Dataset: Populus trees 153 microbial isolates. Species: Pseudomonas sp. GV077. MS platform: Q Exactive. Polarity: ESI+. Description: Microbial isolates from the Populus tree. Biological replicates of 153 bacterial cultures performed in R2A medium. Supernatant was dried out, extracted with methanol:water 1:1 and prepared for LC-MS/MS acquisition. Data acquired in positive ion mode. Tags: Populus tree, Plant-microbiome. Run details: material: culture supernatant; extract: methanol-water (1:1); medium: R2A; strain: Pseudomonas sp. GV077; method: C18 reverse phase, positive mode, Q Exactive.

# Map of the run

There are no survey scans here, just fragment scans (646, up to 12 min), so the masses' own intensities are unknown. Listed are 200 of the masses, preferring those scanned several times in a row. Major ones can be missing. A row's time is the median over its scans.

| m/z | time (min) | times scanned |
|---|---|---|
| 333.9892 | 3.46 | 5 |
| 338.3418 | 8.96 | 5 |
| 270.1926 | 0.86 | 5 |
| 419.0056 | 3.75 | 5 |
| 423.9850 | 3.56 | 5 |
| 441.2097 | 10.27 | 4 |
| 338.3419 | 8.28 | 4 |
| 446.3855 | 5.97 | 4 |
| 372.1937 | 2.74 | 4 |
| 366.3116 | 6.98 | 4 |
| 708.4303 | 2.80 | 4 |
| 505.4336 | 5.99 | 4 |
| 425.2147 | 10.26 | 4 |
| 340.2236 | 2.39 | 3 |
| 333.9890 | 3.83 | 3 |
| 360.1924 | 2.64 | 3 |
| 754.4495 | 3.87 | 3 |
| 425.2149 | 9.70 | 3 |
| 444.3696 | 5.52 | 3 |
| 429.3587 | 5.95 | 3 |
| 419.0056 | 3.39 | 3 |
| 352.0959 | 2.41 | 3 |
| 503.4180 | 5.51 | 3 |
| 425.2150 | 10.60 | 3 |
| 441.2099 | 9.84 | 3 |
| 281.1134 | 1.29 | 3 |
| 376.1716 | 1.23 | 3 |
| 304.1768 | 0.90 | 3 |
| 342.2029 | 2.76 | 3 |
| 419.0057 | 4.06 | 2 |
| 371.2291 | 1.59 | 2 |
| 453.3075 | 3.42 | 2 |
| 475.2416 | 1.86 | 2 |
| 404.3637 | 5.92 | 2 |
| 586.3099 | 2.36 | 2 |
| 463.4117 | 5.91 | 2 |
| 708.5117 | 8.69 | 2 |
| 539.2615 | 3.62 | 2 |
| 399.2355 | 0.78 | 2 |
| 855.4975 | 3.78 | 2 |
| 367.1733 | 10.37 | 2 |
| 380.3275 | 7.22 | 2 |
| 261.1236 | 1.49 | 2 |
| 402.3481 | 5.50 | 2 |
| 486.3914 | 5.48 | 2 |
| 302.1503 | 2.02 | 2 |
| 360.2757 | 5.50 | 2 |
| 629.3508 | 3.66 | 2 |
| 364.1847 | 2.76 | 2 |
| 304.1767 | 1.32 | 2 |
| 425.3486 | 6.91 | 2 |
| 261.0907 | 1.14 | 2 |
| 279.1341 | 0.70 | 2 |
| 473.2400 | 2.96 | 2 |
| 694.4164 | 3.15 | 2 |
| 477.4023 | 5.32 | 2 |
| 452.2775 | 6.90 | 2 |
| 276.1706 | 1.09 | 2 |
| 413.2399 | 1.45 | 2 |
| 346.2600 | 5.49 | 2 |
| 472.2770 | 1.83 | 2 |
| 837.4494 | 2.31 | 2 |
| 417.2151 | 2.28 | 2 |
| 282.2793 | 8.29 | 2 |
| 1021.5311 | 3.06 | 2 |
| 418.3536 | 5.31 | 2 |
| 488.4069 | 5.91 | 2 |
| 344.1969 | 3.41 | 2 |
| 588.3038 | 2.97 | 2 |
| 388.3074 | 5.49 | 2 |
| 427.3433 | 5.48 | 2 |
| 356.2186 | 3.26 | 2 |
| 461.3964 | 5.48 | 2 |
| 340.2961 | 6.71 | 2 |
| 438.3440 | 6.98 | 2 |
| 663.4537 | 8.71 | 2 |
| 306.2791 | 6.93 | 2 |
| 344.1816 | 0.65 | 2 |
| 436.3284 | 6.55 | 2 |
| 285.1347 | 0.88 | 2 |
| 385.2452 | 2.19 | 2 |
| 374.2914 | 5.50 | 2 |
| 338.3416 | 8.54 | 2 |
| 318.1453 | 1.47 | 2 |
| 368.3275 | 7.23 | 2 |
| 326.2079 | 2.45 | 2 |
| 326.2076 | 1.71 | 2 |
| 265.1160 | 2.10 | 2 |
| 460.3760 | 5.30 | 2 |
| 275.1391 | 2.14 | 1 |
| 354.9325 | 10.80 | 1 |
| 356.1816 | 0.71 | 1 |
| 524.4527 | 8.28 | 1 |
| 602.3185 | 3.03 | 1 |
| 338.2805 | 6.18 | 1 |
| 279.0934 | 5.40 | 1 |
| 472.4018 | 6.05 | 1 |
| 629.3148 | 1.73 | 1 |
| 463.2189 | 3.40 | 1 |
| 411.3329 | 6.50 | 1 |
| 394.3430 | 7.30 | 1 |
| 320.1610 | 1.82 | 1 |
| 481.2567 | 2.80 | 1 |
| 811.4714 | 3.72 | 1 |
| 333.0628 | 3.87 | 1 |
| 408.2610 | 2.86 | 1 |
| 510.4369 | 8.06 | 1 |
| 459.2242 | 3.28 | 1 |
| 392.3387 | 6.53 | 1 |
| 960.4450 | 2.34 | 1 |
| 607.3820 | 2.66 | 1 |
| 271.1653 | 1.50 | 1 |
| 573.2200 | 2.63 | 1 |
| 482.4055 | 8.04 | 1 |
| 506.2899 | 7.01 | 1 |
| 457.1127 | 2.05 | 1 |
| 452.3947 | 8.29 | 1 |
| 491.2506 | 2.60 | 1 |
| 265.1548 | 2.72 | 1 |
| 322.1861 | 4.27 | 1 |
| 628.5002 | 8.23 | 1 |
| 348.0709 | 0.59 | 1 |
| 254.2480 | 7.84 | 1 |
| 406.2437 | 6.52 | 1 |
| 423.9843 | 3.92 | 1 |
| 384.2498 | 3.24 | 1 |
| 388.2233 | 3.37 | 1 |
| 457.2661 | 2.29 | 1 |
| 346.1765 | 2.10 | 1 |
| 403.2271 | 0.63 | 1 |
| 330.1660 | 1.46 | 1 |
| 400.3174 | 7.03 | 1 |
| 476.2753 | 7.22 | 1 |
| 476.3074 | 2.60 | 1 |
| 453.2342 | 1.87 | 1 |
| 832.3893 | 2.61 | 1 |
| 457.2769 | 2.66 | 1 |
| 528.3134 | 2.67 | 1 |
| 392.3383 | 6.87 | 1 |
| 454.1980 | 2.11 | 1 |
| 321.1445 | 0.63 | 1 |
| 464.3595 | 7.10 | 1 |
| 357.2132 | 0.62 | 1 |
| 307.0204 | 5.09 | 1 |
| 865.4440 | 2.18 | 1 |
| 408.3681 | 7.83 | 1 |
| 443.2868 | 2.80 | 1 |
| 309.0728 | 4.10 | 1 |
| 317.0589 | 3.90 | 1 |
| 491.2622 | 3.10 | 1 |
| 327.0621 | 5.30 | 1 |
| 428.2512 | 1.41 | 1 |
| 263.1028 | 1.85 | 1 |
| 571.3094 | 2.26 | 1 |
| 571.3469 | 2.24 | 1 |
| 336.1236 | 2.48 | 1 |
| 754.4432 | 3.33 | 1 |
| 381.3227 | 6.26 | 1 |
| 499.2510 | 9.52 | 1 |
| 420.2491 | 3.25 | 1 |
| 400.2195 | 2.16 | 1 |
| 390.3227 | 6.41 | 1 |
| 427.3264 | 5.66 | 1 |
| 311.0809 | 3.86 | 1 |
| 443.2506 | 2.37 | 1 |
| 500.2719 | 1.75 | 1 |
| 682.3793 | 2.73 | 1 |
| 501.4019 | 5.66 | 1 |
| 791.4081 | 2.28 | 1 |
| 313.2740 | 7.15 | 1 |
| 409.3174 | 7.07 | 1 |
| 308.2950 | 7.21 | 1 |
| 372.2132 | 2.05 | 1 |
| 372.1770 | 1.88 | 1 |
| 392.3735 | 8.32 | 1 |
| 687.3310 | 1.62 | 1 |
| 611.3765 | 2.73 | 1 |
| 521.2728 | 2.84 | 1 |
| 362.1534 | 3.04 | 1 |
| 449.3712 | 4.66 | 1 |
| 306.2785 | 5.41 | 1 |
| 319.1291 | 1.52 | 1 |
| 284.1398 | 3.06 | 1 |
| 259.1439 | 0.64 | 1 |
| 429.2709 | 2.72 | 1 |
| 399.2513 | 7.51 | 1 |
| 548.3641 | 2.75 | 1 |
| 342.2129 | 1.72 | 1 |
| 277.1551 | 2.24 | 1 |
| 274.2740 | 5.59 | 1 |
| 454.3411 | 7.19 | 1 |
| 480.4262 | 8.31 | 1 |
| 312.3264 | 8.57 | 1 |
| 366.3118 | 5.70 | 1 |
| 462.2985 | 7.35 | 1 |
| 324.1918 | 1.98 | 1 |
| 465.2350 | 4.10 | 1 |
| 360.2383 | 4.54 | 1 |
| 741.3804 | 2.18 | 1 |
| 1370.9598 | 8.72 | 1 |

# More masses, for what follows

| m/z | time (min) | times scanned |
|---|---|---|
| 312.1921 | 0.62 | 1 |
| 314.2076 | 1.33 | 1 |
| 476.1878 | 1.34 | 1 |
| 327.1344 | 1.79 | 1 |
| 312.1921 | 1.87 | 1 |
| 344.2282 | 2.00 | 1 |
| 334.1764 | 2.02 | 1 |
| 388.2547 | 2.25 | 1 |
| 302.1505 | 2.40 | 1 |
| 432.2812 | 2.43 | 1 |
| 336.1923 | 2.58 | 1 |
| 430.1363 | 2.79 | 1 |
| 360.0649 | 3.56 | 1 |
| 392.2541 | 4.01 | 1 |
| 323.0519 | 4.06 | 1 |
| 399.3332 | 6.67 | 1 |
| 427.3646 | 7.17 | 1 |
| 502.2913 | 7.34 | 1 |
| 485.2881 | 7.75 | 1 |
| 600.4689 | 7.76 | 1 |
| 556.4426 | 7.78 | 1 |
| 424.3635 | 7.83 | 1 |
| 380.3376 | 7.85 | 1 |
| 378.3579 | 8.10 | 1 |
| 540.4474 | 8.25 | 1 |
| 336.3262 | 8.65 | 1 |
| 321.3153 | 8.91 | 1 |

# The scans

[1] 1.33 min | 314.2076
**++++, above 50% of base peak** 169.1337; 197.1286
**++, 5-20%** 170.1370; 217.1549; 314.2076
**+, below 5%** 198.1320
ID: Likely Pro-Val-Val, CC(C)C(NC(=O)C(NC(=O)C1CCCN1)C(C)C)C(=O)O or a close isomer (C15H27N3O4, [M+H]+).
Fragment ions:
- 169.1337 C9H17N2O+ loss of C6H11NO3
- 197.1286 C10H17N2O2+ loss of C5H11NO2
- 217.1549 C10H21N2O3+ loss of C5H7NO
- 314.2076 precursor

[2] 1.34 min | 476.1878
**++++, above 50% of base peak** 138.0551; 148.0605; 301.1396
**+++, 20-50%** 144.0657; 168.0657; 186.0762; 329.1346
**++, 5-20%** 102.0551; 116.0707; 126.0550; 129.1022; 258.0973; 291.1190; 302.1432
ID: C19H29N3O11, [M+H]+: (anNAM)-Ae or an isomer (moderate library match). CC(=O)NC1C2OCC(O2)C(O)C1OC(C)C(=O)NC(C)C(=O)NC(CCC(=O)O)C(=O)O.
Fragment ions:
- 102.0551 C4H8NO2+
- 116.0707 C5H10NO2+
- 126.0550 C6H8NO2+
- 129.1022 C6H13N2O+
- 138.0551 C7H8NO2+
- 144.0657 C6H10NO3+
- 148.0605 C5H10NO4+
- 168.0657 C8H10NO3+
- 186.0762 C8H12NO4+
- 258.0973 C11H16NO6+
- 301.1396 C13H21N2O6+ loss of C6H9NO5
- 329.1346 C14H21N2O7+ loss of C5H9NO4

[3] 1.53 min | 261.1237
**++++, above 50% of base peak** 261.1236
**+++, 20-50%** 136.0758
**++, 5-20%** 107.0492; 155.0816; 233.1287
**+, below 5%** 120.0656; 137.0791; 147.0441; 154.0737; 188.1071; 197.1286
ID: Formula C14H16N2O3, ion [M+H]+. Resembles cyclo(tyrosyl-prolyl) (O=C1C(Cc2ccc(O)cc2)N=C(O)C2CCCN12) but not peak for peak; possibly an isomer.
Fragment ions:
- 107.0492 C7H7O+ loss of C7H10N2O2
- 136.0758 C8H10NO+ loss of C6H7NO2
- 147.0441 C9H7O2+ loss of C5H10N2O
- 155.0816 C7H11N2O2+ loss of C7H6O
- 188.1071 C12H14NO+ loss of C2H3NO2
- 233.1287 C13H17N2O2+ loss of CO
- 261.1236 precursor

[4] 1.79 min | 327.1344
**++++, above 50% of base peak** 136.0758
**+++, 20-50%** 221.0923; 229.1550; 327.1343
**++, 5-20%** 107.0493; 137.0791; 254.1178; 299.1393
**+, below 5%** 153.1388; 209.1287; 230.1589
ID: Tentatively O=C1NC(Cc2ccc(O)cc2)C(=O)NC1Cc1ccc(O)cc1 or a related isomer (C18H18N2O4, [M+H]+).
Fragment ions:
- 107.0493 C7H7O+
- 136.0758 C8H10NO+ loss of C10H9NO3
- 221.0923 C11H13N2O3+ loss of C7H6O
- 254.1178 C16H16NO2+ loss of C2H3NO2
- 299.1393 C17H19N2O3+ loss of CO
- 327.1343 precursor

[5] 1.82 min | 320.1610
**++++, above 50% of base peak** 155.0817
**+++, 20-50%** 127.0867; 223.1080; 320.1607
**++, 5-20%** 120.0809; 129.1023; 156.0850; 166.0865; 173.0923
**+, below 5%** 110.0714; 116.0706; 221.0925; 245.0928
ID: Tentatively Pro-Gly-Phe, O=C(CNC(=O)C1CCCN1)NC(Cc1ccccc1)C(=O)O or a related isomer (C16H21N3O4, [M+H]+).
Fragment ions:
- 110.0714 C5H8N3+
- 116.0706 C5H10NO2+
- 120.0809 C8H10N+
- 127.0867 C6H11N2O+ loss of C10H11NO3
- 129.1023 C6H13N2O+ loss of C10H9NO3
- 155.0817 C7H11N2O2+ loss of C9H11NO2
- 166.0865 C9H12NO2+ loss of C7H10N2O2
- 173.0923 C7H13N2O3+ loss of C9H9NO
- 223.1080 C11H15N2O3+ loss of C5H7NO
- 320.1607 precursor

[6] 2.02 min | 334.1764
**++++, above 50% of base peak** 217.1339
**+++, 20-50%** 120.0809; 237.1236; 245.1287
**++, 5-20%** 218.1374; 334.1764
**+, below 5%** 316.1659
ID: Tentatively Pro-Phe-Ala, CC(NC(=O)C(Cc1ccccc1)NC(=O)C1CCCN1)C(=O)O or a related isomer (C17H23N3O4, [M+H]+).
Fragment ions:
- 120.0809 C8H10N+
- 217.1339 C13H17N2O+ loss of C4H7NO3
- 237.1236 C12H17N2O3+ loss of C5H7NO
- 245.1287 C14H17N2O2+ loss of C3H7NO2
- 334.1764 precursor
Candidates for C17H23N3O4 [M+H]+, with the chance of each:
- Pro-Phe-Ala, CC(NC(=O)C(Cc1ccccc1)NC(=O)C1CCCN1)C(=O)O: 39%
- none of these: 61%

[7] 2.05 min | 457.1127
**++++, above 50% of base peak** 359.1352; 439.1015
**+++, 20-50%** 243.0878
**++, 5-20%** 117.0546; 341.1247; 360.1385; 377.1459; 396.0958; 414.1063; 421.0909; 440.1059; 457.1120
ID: Level 3: C17H21N4O9P | [M+H]+ | flavin mononucleotide or isomer | c12nc3cc(C)c(C)cc3n(CC(O)C(O)C(O)COP(=O)(O)O)c-1nc(=O)nc2O.
Fragment ions:
- 243.0878 C12H11N4O2+
- 359.1352 C17H19N4O5+ loss of H3PO4
- 396.0958 C16H19N3O7P+ loss of CH3NO2
- 421.0909 C17H18N4O7P+ loss of 2 H2O
- 439.1015 C17H20N4O8P+ loss of H2O
- 457.1120 precursor

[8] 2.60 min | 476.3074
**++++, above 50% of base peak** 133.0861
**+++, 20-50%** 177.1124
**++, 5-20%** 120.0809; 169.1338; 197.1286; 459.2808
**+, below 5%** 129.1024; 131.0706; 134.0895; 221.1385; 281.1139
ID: Likely decaethylene glycol, OCCOCCOCCOCCOCCOCCOCCOCCOCCOCCO or a close isomer (C20H42O11, [M+NH4]+).
Fragment ions:
- 133.0861 C6H13O3+
- 177.1124 C8H17O4+
- 221.1385 C10H21O5+
- 459.2808 C20H43O11+ loss of NH3
Candidates for C20H42O11 [M+NH4]+, with the chance of each:
- decaethylene glycol, OCCOCCOCCOCCOCCOCCOCCOCCOCCOCCO: 37%
- none of these: 63%

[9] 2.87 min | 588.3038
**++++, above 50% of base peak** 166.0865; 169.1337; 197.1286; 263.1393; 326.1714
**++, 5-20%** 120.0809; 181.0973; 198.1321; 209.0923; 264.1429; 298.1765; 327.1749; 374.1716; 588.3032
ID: Likely CC(C)C(NC(=O)C1CCCN1)C(=O)NC(CCC(=O)O)C(=O)N1CCCC1C(=O)NC(Cc1ccccc1)C(=O)O or a close isomer (C29H41N5O8, [M+H]+). Class: Polypeptides.
Fragment ions:
- 120.0809 C8H10N+
- 166.0865 C9H12NO2+
- 169.1337 C9H17N2O+
- 181.0973 C9H13N2O2+
- 197.1286 C10H17N2O2+
- 209.0923 C10H13N2O3+
- 263.1393 C14H19N2O3+
- 298.1765 C14H24N3O4+
- 326.1714 C15H24N3O5+
- 374.1716 C19H24N3O5+
- 588.3032 precursor

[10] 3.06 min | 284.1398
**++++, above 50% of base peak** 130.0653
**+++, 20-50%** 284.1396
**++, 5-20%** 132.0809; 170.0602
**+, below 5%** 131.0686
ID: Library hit: cyclo(L-Trp-L-Pro); C16H17N3O2; [M+H]+; O=C1NC(Cc2c[nH]c3ccccc23)C(=O)N2CCCC12.
Fragment ions:
- 130.0653 C9H8N+ indolylmethyl (quinolinium)
- 132.0809 C9H10N+ loss of C7H8N2O2
- 170.0602 C11H8NO+ loss of C5H10N2O
- 284.1396 precursor

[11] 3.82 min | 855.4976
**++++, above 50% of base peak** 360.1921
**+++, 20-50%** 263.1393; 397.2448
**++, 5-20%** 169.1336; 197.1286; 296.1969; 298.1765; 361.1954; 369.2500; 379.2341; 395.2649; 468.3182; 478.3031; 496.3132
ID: Tentatively CC(C)C(NC(=O)C(NC(=O)C1CCCN1C(=O)C(N)C(C)O)C(C)C)C(=O)NC(C(=O)N1CCCC1C(=O)N1CCCC1C(=O)NC(Cc1ccccc1)C(=O)O)C(C)C or a related isomer (C43H66N8O10, [M+H]+).
Fragment ions:
- 169.1336 C9H17N2O+
- 197.1286 C10H17N2O2+
- 263.1393 C14H19N2O3+
- 296.1969 C15H26N3O3+
- 298.1765 C14H24N3O4+

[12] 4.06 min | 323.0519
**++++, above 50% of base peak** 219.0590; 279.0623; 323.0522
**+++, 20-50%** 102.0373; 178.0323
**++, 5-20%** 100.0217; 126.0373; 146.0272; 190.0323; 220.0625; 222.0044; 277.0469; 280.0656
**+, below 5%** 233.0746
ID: Likely CN1C(C(=O)O)CSC1c1csc(-c2ccccc2O)n1 (C14H14N2O3S2, [M+H]+).
Fragment ions:
- 100.0217 C4H6NS+
- 102.0373 C4H8NS+
- 126.0373 C6H8NS+ loss of C8H7NO3S
- 146.0272 C5H8NO2S+ loss of C9H7NOS
- 178.0323 C9H8NOS+ loss of C5H7NO2S
- 190.0323 C10H8NOS+ loss of C4H7NO2S
- 219.0590 C11H11N2OS+ loss of C3H4O2S
- 222.0044 C10H8NOS2+ loss of C4H7NO2
- 277.0469 C13H13N2OS2+ loss of CH2O2
- 279.0623 C13H15N2OS2+ loss of CO2
- 323.0522 precursor
Candidates for C14H14N2O3S2 [M+H]+, with the chance of each:
- CN1C(C(=O)O)CSC1c1csc(-c2ccccc2O)n1: 72%
- none of these: 28%

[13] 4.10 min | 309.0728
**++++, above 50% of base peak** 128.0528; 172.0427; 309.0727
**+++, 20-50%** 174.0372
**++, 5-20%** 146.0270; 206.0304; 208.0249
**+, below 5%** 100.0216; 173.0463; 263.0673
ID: Tentatively CN1C(C(=O)O)CSC1C1CSC(c2ccccc2)=N1 (C14H16N2O2S2, [M+H]+).
Fragment ions:
- 100.0216 C4H6NS+
- 128.0528 C6H10NS+ loss of C8H7NO2S
- 146.0270 C5H8NO2S+ loss of C9H9NS
- 172.0427 C7H10NO2S+ loss of C7H7NS
- 174.0372 C10H8NS+ loss of C4H9NO2S
- 206.0304 C7H12NO2S2+ loss of C7H5N
- 208.0249 C10H10NS2+ loss of C4H7NO2
- 309.0727 precursor
Candidates for C14H16N2O2S2 [M+H]+, with the chance of each:
- CN1C(C(=O)O)CSC1C1CSC(c2ccccc2)=N1: 60%
- none of these: 40%

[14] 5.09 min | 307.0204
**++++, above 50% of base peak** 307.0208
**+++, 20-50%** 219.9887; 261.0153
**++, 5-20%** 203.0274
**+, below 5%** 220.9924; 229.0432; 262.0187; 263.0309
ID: Tentatively O=C(O)C1CSC(c2csc(-c3ccccc3O)n2)=N1 (C13H10N2O3S2, [M+H]+). Class: Carboxylic acids and derivatives.
Fragment ions:
- 203.0274 C10H7N2OS+ loss of C3H4O2S
- 219.9887 C10H6NOS2+ loss of C3H5NO2
- 229.0432 C12H9N2OS+ loss of CH2O2S
- 261.0153 C12H9N2OS2+ loss of CH2O2
- 263.0309 C12H11N2OS2+ loss of CO2
- 307.0208 precursor
Candidates for C13H10N2O3S2 [M+H]+, with the chance of each:
- O=C(O)C1CSC(c2csc(-c3ccccc3O)n2)=N1: 54%
- C=COc1ccc2nc(C3=NC(C(=O)O)CS3)sc2c1: 6%
- O=C(O)C1CSC(C=Cc2nc3ccc(O)cc3s2)=N1: 3%
- none of these: 37%

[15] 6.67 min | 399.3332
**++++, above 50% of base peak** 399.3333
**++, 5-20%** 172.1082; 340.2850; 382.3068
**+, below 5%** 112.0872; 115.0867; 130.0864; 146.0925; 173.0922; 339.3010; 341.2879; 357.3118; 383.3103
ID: Tentatively CCCCCCCCCCCCCC(=O)NC(CCCN=C(N)N)C(=O)OC or a related isomer (C21H42N4O3, [M+H]+). Class: Carboxylic acids and derivatives.
Fragment ions:
- 115.0867 C5H11N2O+
- 130.0864 C6H12NO2+
- 146.0925 C5H12N3O2+
- 172.1082 C7H14N3O2+
- 173.0922 C7H13N2O3+
- 339.3010 C20H39N2O2+ loss of CH4N2O
- 340.2850 C20H38NO3+ loss of CH5N3
- 382.3068 C21H40N3O3+ loss of NH3
- 399.3333 precursor

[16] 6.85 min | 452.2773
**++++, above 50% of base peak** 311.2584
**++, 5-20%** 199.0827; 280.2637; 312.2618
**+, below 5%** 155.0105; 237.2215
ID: [M+H]+ of LPE 16:1, C21H42NO7P (rule-based lipid annotation).
Fragment ions:
- 155.0105 C3H8O5P+
- 280.2637 C18H34NO+ loss of C3H9O6P
- 311.2584 C19H35O3+ loss of C2H8NO4P

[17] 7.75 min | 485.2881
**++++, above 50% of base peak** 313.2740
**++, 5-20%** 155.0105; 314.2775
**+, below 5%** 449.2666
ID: [M+H]+ of LPG 16:0, C22H45O9P; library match, given at the level the spectrum supports.
Fragment ions:
- 155.0105 C3H8O5P+
- 313.2740 C19H37O3+ loss of C3H9O6P
- 449.2666 C22H42O7P+ loss of 2 H2O

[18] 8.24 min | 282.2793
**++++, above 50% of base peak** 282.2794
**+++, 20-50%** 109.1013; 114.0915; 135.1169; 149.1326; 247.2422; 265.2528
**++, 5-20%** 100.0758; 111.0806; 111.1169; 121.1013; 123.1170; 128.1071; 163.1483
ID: Tentatively the lipid FA 18:1 amide (C18H35NO, [M+H]+).
Fragment ions:
- 100.0758 C5H10NO+ loss of C13H26
- 109.1013 C8H13+ loss of C10H23NO
- 111.0806 C7H11O+ loss of C11H25N
- 111.1169 C8H15+ loss of C10H21NO
- 114.0915 C6H12NO+ loss of C12H24
- 121.1013 C9H13+
- 123.1170 C9H15+ loss of C9H21NO
- 128.1071 C7H14NO+ loss of C11H22
- 135.1169 C10H15+
- 149.1326 C11H17+
- 247.2422 C18H31+ loss of H2O + NH3
- 265.2528 C18H33O+ loss of NH3
- 282.2794 precursor

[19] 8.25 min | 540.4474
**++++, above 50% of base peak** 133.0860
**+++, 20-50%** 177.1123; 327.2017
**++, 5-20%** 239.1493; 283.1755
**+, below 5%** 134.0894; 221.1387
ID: Tentatively CCCCCCCCCCCCCCOCCOCCOCCOCCOCCOCCOCCO or a related isomer (C28H58O8, [M+NH4]+).
Fragment ions:
- 239.1493 C10H23O6+
- 283.1755 C12H27O7+
- 327.2017 C14H31O8+

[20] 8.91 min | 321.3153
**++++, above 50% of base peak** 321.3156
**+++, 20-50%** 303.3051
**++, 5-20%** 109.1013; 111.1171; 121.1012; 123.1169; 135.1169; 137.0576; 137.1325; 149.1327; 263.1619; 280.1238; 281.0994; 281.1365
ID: Tentatively the lipid FA 22:1 (C22H42O2, [M+H-H2O]+).
Fragment ions:
- 109.1013 C8H13+
- 111.1171 C8H15+
- 121.1012 C9H13+
- 123.1169 C9H15+ loss of C13H26O
- 135.1169 C10H15+ loss of C12H26O
- 137.1325 C10H17+ loss of C12H24O
- 149.1327 C11H17+ loss of C11H24O
- 303.3051 C22H39+ loss of H2O
- 321.3156 precursor

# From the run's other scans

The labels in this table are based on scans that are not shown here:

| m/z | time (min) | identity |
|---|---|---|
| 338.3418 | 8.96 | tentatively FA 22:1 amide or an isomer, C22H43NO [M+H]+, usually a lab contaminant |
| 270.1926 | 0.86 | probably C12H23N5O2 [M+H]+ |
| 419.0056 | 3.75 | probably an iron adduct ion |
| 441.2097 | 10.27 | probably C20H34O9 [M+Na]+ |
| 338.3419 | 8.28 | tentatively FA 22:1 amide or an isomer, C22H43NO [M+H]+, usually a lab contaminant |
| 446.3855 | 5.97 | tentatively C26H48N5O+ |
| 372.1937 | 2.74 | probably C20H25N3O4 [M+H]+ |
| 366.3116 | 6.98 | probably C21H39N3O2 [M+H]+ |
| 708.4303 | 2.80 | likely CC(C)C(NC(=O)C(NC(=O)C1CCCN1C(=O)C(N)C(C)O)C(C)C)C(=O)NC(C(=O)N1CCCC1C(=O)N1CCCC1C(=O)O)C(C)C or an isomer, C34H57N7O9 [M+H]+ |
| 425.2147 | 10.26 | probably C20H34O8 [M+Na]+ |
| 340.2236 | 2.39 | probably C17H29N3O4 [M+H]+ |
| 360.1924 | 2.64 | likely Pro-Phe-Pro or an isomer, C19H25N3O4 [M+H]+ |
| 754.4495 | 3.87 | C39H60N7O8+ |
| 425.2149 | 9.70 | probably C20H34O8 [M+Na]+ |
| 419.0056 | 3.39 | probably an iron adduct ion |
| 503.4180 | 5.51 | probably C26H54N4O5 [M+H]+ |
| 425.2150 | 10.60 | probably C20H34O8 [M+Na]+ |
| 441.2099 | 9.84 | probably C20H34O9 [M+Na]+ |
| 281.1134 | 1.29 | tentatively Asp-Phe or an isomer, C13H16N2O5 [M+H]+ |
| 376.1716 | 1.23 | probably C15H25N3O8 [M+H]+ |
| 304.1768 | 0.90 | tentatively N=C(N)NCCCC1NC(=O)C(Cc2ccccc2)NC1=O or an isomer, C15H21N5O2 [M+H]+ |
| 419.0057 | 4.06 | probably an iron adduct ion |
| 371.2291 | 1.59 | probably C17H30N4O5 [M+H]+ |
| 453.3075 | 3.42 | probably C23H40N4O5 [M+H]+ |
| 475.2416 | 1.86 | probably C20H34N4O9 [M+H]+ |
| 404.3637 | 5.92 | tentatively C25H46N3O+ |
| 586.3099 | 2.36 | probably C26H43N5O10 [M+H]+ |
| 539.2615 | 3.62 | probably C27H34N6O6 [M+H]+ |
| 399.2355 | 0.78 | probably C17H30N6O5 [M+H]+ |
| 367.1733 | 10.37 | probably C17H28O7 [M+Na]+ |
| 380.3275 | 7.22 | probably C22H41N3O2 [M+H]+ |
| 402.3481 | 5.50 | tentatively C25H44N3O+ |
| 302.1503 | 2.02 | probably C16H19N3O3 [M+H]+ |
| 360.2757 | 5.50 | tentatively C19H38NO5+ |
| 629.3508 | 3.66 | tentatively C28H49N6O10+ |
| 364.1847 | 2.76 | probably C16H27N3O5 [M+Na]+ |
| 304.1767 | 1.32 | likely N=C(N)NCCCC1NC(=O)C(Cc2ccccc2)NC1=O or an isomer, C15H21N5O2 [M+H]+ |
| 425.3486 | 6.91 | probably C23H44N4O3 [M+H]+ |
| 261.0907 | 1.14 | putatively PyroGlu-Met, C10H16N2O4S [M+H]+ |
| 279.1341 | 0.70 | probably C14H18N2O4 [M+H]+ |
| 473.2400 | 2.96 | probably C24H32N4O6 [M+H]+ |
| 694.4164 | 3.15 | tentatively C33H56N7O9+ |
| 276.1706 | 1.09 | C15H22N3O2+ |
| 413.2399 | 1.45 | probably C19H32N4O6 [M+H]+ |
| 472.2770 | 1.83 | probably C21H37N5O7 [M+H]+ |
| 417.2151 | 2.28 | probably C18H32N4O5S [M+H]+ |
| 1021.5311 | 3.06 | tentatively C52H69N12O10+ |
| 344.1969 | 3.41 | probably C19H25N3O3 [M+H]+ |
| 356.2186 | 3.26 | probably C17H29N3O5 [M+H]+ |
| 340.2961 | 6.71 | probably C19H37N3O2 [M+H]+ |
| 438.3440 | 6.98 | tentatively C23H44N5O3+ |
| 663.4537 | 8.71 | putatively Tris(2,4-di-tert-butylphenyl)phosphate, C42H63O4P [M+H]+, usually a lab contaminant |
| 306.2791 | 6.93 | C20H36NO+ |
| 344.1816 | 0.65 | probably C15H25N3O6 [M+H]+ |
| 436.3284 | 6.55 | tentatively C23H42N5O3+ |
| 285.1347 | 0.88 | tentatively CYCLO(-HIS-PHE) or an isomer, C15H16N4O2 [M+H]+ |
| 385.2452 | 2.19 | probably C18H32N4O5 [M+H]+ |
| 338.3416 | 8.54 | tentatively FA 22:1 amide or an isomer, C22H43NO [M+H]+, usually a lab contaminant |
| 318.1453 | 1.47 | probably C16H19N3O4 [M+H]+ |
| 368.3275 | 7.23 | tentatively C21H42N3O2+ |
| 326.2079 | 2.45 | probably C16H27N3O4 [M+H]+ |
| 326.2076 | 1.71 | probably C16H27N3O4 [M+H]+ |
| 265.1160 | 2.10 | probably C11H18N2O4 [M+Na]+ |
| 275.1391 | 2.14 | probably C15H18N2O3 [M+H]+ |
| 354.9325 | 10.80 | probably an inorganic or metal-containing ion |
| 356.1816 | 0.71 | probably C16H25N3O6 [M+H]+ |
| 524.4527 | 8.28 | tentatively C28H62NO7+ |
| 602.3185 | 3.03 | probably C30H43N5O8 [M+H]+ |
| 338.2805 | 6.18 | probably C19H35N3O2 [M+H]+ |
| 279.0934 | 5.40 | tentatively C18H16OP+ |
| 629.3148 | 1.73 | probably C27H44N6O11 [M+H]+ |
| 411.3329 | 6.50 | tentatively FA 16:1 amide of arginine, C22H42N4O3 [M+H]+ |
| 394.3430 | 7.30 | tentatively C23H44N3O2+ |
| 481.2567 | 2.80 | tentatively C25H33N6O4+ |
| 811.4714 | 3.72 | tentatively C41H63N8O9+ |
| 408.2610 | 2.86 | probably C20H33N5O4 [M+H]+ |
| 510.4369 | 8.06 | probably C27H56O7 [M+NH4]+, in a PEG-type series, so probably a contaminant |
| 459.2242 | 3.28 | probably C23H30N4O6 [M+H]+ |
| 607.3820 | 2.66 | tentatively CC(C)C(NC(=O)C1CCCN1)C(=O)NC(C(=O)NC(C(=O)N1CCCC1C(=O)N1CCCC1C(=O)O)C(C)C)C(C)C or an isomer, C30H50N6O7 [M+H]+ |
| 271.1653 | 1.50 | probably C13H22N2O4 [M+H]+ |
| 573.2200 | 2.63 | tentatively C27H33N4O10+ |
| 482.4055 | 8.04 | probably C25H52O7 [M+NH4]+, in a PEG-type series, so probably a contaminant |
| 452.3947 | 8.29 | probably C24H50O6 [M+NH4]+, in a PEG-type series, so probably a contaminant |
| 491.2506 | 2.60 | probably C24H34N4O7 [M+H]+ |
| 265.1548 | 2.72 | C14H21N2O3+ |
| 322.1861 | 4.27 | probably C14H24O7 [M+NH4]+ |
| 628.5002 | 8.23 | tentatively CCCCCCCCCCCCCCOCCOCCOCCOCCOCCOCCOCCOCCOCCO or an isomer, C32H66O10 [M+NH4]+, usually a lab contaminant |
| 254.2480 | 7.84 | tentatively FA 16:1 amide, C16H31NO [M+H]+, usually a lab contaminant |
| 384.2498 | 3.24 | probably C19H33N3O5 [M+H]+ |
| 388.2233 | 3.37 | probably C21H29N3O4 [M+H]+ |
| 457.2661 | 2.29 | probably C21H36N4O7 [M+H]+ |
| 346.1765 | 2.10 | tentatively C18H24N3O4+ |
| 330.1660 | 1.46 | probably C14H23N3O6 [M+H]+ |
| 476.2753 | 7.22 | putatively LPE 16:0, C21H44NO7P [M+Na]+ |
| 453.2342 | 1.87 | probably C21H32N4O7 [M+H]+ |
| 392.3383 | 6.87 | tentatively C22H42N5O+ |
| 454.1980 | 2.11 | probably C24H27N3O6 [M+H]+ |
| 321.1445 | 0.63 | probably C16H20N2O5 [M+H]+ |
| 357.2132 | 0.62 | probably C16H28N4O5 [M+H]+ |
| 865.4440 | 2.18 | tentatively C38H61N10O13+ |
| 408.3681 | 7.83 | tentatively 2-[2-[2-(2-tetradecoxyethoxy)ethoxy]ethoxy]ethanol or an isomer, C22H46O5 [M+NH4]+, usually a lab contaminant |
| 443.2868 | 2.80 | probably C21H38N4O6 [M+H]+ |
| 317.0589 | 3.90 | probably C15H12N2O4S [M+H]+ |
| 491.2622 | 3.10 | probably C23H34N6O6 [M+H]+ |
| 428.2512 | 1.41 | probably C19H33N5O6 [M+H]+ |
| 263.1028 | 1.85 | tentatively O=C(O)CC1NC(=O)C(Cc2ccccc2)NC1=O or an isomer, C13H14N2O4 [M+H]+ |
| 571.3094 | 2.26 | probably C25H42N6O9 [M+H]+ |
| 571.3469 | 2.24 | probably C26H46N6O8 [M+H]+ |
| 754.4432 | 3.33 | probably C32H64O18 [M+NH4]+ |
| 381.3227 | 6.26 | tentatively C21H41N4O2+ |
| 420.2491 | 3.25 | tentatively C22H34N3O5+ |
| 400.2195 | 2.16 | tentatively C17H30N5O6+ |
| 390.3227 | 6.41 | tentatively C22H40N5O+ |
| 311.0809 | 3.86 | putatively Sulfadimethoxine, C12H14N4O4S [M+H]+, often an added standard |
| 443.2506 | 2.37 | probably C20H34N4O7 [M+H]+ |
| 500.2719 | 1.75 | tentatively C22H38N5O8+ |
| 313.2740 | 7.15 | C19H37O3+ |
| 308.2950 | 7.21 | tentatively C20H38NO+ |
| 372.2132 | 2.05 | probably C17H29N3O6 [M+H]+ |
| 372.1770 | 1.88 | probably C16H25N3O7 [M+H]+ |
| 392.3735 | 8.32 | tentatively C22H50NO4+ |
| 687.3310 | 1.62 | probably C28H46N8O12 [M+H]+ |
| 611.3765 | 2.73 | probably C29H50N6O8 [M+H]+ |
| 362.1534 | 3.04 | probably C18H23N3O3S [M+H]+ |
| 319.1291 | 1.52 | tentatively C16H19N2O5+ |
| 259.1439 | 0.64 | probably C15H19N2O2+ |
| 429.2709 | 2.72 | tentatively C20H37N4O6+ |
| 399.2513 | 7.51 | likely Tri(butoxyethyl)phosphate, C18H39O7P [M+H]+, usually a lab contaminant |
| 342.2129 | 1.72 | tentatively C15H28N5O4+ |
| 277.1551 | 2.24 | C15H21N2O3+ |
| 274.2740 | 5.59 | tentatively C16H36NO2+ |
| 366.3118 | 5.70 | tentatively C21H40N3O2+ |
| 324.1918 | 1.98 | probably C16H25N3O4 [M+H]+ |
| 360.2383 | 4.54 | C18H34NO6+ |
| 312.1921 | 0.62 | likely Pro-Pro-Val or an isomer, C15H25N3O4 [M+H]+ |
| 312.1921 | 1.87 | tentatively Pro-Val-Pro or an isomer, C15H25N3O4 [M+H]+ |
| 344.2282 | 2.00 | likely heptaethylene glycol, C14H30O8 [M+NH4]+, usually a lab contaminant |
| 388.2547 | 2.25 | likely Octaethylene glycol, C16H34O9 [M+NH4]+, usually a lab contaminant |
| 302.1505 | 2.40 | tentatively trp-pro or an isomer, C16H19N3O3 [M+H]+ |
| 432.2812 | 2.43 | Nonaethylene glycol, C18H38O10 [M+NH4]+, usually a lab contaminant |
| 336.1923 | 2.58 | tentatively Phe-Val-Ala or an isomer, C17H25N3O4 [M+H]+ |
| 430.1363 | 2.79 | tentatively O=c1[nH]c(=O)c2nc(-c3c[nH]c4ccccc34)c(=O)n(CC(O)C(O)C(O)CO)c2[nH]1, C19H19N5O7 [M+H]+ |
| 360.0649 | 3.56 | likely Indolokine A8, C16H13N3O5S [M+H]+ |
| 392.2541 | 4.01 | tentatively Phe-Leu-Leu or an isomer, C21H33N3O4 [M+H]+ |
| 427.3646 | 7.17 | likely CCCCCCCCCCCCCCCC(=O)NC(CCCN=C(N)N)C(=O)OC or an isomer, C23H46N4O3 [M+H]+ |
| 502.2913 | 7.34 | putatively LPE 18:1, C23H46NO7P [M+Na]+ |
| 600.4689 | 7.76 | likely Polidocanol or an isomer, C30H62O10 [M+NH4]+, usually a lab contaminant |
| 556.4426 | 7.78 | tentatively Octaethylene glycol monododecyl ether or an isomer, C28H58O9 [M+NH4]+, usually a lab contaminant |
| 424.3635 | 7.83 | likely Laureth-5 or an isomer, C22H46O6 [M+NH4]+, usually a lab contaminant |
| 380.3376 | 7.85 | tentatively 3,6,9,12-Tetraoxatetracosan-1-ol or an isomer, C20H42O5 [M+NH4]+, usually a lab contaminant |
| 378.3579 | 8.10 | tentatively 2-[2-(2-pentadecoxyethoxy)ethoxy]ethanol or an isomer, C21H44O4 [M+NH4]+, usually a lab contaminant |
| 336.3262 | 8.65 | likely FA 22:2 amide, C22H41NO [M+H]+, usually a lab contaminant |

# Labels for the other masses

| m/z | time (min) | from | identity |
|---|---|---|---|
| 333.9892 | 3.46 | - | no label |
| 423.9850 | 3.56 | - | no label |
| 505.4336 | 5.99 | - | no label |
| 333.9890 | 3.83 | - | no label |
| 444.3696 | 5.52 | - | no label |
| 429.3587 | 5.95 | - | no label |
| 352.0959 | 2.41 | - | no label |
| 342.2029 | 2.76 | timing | probably [M+H]+ of the molecule that gives 364.1847 (C16H27N3O5) |
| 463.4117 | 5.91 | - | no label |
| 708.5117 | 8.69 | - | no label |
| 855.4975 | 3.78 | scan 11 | tentatively CC(C)C(NC(=O)C(NC(=O)C1CCCN1C(=O)C(N)C(C)O)C(C)C)C(=O)NC(C(=O)N1CCCC1C(=O)N1CCCC1C(=O)NC(Cc1ccccc1)C(=O)O)C(C)C or an isomer, C43H66N8O10 [M+H]+ |
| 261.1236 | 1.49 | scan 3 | tentatively cyclo(tyrosyl-prolyl) or an isomer, C14H16N2O3 [M+H]+ |
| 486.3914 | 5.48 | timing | probably [M+H-NH3]+ of the molecule that gives 503.4180 (C26H54N4O5) |
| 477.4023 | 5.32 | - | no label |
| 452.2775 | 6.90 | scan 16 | LPE 16:1, C21H42NO7P [M+H]+ |
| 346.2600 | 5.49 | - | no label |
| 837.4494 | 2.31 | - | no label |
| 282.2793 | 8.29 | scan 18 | tentatively FA 18:1 amide, C18H35NO [M+H]+, usually a lab contaminant |
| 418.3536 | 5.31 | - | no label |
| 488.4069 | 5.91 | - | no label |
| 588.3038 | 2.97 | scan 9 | likely CC(C)C(NC(=O)C1CCCN1)C(=O)NC(CCC(=O)O)C(=O)N1CCCC1C(=O)NC(Cc1ccccc1)C(=O)O or an isomer, C29H41N5O8 [M+H]+ |
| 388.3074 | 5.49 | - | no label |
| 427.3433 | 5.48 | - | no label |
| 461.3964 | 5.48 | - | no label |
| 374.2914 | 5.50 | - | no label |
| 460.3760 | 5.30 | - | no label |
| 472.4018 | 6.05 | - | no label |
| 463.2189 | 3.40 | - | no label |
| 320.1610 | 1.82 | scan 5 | tentatively Pro-Gly-Phe or an isomer, C16H21N3O4 [M+H]+ |
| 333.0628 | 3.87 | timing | probably [M+Na]+ of the molecule that gives 311.0809 (putatively Sulfadimethoxine), often an added standard |
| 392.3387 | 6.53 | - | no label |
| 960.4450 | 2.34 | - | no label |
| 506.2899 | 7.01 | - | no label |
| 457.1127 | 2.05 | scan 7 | tentatively flavin mononucleotide or an isomer, C17H21N4O9P [M+H]+ |
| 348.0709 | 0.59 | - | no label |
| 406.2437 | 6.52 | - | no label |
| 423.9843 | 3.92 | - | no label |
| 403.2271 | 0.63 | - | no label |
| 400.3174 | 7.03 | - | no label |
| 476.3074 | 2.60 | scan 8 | likely decaethylene glycol or an isomer, C20H42O11 [M+NH4]+, usually a lab contaminant |
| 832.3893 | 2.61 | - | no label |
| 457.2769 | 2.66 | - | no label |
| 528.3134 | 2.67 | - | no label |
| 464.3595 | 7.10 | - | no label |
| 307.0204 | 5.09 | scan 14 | tentatively O=C(O)C1CSC(c2csc(-c3ccccc3O)n2)=N1, C13H10N2O3S2 [M+H]+ |
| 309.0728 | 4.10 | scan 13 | tentatively CN1C(C(=O)O)CSC1C1CSC(c2ccccc2)=N1, C14H16N2O2S2 [M+H]+ |
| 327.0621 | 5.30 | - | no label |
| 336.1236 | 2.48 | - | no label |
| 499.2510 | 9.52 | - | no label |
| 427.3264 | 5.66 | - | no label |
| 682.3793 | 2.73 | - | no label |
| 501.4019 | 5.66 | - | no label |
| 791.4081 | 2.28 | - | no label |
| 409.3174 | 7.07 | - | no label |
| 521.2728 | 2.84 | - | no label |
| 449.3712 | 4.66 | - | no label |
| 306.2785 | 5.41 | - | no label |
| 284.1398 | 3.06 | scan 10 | putatively cyclo(L-Trp-L-Pro), C16H17N3O2 [M+H]+ |
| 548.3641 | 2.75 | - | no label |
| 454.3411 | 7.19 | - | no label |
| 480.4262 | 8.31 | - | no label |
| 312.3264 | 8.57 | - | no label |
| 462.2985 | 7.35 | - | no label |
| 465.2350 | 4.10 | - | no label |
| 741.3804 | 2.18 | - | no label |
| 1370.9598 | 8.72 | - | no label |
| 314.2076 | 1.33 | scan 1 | likely Pro-Val-Val or an isomer, C15H27N3O4 [M+H]+ |
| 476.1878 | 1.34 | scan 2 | tentatively (anNAM)-Ae or an isomer, C19H29N3O11 [M+H]+ |
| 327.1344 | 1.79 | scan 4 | tentatively O=C1NC(Cc2ccc(O)cc2)C(=O)NC1Cc1ccc(O)cc1 or an isomer, C18H18N2O4 [M+H]+ |
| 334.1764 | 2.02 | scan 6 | tentatively Pro-Phe-Ala or an isomer, C17H23N3O4 [M+H]+ |
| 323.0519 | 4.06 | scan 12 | likely CN1C(C(=O)O)CSC1c1csc(-c2ccccc2O)n1, C14H14N2O3S2 [M+H]+ |
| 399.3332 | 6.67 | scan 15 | tentatively CCCCCCCCCCCCCC(=O)NC(CCCN=C(N)N)C(=O)OC or an isomer, C21H42N4O3 [M+H]+ |
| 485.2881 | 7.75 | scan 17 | putatively LPG 16:0, C22H45O9P [M+H]+ |
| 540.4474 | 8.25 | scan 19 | tentatively CCCCCCCCCCCCCCOCCOCCOCCOCCOCCOCCOCCO or an isomer, C28H58O8 [M+NH4]+, usually a lab contaminant |
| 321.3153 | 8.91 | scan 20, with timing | tentatively FA 22:1, C22H42O2 [M+H-H2O]+, though it may just be [M+H-NH3]+ of the molecule that gives 338.3418 (tentatively FA 22:1 amide or an isomer), usually a lab contaminant |

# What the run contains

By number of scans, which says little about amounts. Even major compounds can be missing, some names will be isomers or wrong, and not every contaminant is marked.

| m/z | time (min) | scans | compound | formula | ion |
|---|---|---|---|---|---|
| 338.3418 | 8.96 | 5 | tentatively FA 22:1 amide or an isomer, usually a lab contaminant | C22H43NO | [M+H]+ |
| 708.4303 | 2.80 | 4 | likely CC(C)C(NC(=O)C(NC(=O)C1CCCN1C(=O)C(N)C(C)O)C(C)C)C(=O)NC(C(=O)N1CCCC1C(=O)N1CCCC1C(=O)O)C(C)C or an isomer | C34H57N7O9 | [M+H]+ |
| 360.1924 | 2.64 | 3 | likely Pro-Phe-Pro or an isomer | C19H25N3O4 | [M+H]+ |
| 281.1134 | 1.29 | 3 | tentatively Asp-Phe or an isomer | C13H16N2O5 | [M+H]+ |
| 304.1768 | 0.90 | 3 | tentatively N=C(N)NCCCC1NC(=O)C(Cc2ccccc2)NC1=O or an isomer | C15H21N5O2 | [M+H]+ |
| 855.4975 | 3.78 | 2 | tentatively CC(C)C(NC(=O)C(NC(=O)C1CCCN1C(=O)C(N)C(C)O)C(C)C)C(=O)NC(C(=O)N1CCCC1C(=O)N1CCCC1C(=O)NC(Cc1ccccc1)C(=O)O)C(C)C or an isomer | C43H66N8O10 | [M+H]+ |
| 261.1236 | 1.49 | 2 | tentatively cyclo(tyrosyl-prolyl) or an isomer | C14H16N2O3 | [M+H]+ |
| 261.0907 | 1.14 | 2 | putatively PyroGlu-Met | C10H16N2O4S | [M+H]+ |
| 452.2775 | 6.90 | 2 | LPE 16:1 | C21H42NO7P | [M+H]+ |
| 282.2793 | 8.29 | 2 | tentatively FA 18:1 amide, usually a lab contaminant | C18H35NO | [M+H]+ |
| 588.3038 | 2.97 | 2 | likely CC(C)C(NC(=O)C1CCCN1)C(=O)NC(CCC(=O)O)C(=O)N1CCCC1C(=O)NC(Cc1ccccc1)C(=O)O or an isomer | C29H41N5O8 | [M+H]+ |
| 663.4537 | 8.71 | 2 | putatively Tris(2,4-di-tert-butylphenyl)phosphate, usually a lab contaminant | C42H63O4P | [M+H]+ |
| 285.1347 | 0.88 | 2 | tentatively CYCLO(-HIS-PHE) or an isomer | C15H16N4O2 | [M+H]+ |
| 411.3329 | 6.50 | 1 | tentatively FA 16:1 amide of arginine | C22H42N4O3 | [M+H]+ |
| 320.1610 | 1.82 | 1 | tentatively Pro-Gly-Phe or an isomer | C16H21N3O4 | [M+H]+ |
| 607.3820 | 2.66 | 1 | tentatively CC(C)C(NC(=O)C1CCCN1)C(=O)NC(C(=O)NC(C(=O)N1CCCC1C(=O)N1CCCC1C(=O)O)C(C)C)C(C)C or an isomer | C30H50N6O7 | [M+H]+ |
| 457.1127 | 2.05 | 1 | tentatively flavin mononucleotide or an isomer | C17H21N4O9P | [M+H]+ |
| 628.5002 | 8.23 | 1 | tentatively CCCCCCCCCCCCCCOCCOCCOCCOCCOCCOCCOCCOCCOCCO or an isomer, usually a lab contaminant | C32H66O10 | [M+NH4]+ |
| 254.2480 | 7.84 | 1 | tentatively FA 16:1 amide, usually a lab contaminant | C16H31NO | [M+H]+ |
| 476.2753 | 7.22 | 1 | putatively LPE 16:0 | C21H44NO7P | [M+Na]+ |
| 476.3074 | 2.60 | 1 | likely decaethylene glycol or an isomer, usually a lab contaminant | C20H42O11 | [M+NH4]+ |
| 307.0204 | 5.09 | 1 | tentatively O=C(O)C1CSC(c2csc(-c3ccccc3O)n2)=N1 | C13H10N2O3S2 | [M+H]+ |
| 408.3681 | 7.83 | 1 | tentatively 2-[2-[2-(2-tetradecoxyethoxy)ethoxy]ethoxy]ethanol or an isomer, usually a lab contaminant | C22H46O5 | [M+NH4]+ |
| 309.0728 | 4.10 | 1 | tentatively CN1C(C(=O)O)CSC1C1CSC(c2ccccc2)=N1 | C14H16N2O2S2 | [M+H]+ |
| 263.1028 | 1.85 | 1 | tentatively O=C(O)CC1NC(=O)C(Cc2ccccc2)NC1=O or an isomer | C13H14N2O4 | [M+H]+ |
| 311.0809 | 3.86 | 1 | putatively Sulfadimethoxine, often an added standard | C12H14N4O4S | [M+H]+ |
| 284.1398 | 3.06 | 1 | putatively cyclo(L-Trp-L-Pro) | C16H17N3O2 | [M+H]+ |
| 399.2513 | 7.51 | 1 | likely Tri(butoxyethyl)phosphate, usually a lab contaminant | C18H39O7P | [M+H]+ |
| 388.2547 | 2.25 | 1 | likely Octaethylene glycol, usually a lab contaminant | C16H34O9 | [M+NH4]+ |
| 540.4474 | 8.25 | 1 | tentatively CCCCCCCCCCCCCCOCCOCCOCCOCCOCCOCCOCCO or an isomer, usually a lab contaminant | C28H58O8 | [M+NH4]+ |
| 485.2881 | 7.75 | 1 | putatively LPG 16:0 | C22H45O9P | [M+H]+ |
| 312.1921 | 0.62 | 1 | likely Pro-Pro-Val or an isomer | C15H25N3O4 | [M+H]+ |
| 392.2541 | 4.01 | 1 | tentatively Phe-Leu-Leu or an isomer | C21H33N3O4 | [M+H]+ |
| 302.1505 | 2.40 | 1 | tentatively trp-pro or an isomer | C16H19N3O3 | [M+H]+ |
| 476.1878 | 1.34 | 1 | tentatively (anNAM)-Ae or an isomer | C19H29N3O11 | [M+H]+ |
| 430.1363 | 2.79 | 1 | tentatively O=c1[nH]c(=O)c2nc(-c3c[nH]c4ccccc34)c(=O)n(CC(O)C(O)C(O)CO)c2[nH]1 | C19H19N5O7 | [M+H]+ |
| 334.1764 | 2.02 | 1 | tentatively Pro-Phe-Ala or an isomer | C17H23N3O4 | [M+H]+ |
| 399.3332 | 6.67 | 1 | tentatively CCCCCCCCCCCCCC(=O)NC(CCCN=C(N)N)C(=O)OC or an isomer | C21H42N4O3 | [M+H]+ |
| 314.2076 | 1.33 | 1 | likely Pro-Val-Val or an isomer | C15H27N3O4 | [M+H]+ |
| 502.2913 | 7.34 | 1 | putatively LPE 18:1 | C23H46NO7P | [M+Na]+ |
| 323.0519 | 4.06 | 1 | likely CN1C(C(=O)O)CSC1c1csc(-c2ccccc2O)n1 | C14H14N2O3S2 | [M+H]+ |
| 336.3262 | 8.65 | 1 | likely FA 22:2 amide, usually a lab contaminant | C22H41NO | [M+H]+ |
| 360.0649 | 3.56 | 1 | likely Indolokine A8 | C16H13N3O5S | [M+H]+ |
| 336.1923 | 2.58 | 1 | tentatively Phe-Val-Ala or an isomer | C17H25N3O4 | [M+H]+ |
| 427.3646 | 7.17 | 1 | likely CCCCCCCCCCCCCCCC(=O)NC(CCCN=C(N)N)C(=O)OC or an isomer | C23H46N4O3 | [M+H]+ |
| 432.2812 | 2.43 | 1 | Nonaethylene glycol, usually a lab contaminant | C18H38O10 | [M+NH4]+ |
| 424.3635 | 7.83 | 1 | likely Laureth-5 or an isomer, usually a lab contaminant | C22H46O6 | [M+NH4]+ |
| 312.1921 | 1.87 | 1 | tentatively Pro-Val-Pro or an isomer | C15H25N3O4 | [M+H]+ |
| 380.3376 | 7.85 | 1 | tentatively 3,6,9,12-Tetraoxatetracosan-1-ol or an isomer, usually a lab contaminant | C20H42O5 | [M+NH4]+ |
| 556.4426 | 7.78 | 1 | tentatively Octaethylene glycol monododecyl ether or an isomer, usually a lab contaminant | C28H58O9 | [M+NH4]+ |
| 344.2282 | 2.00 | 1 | likely heptaethylene glycol, usually a lab contaminant | C14H30O8 | [M+NH4]+ |
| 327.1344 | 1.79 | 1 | tentatively O=C1NC(Cc2ccc(O)cc2)C(=O)NC1Cc1ccc(O)cc1 or an isomer | C18H18N2O4 | [M+H]+ |
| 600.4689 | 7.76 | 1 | likely Polidocanol or an isomer, usually a lab contaminant | C30H62O10 | [M+NH4]+ |
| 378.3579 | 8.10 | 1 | tentatively 2-[2-(2-pentadecoxyethoxy)ethoxy]ethanol or an isomer, usually a lab contaminant | C21H44O4 | [M+NH4]+ |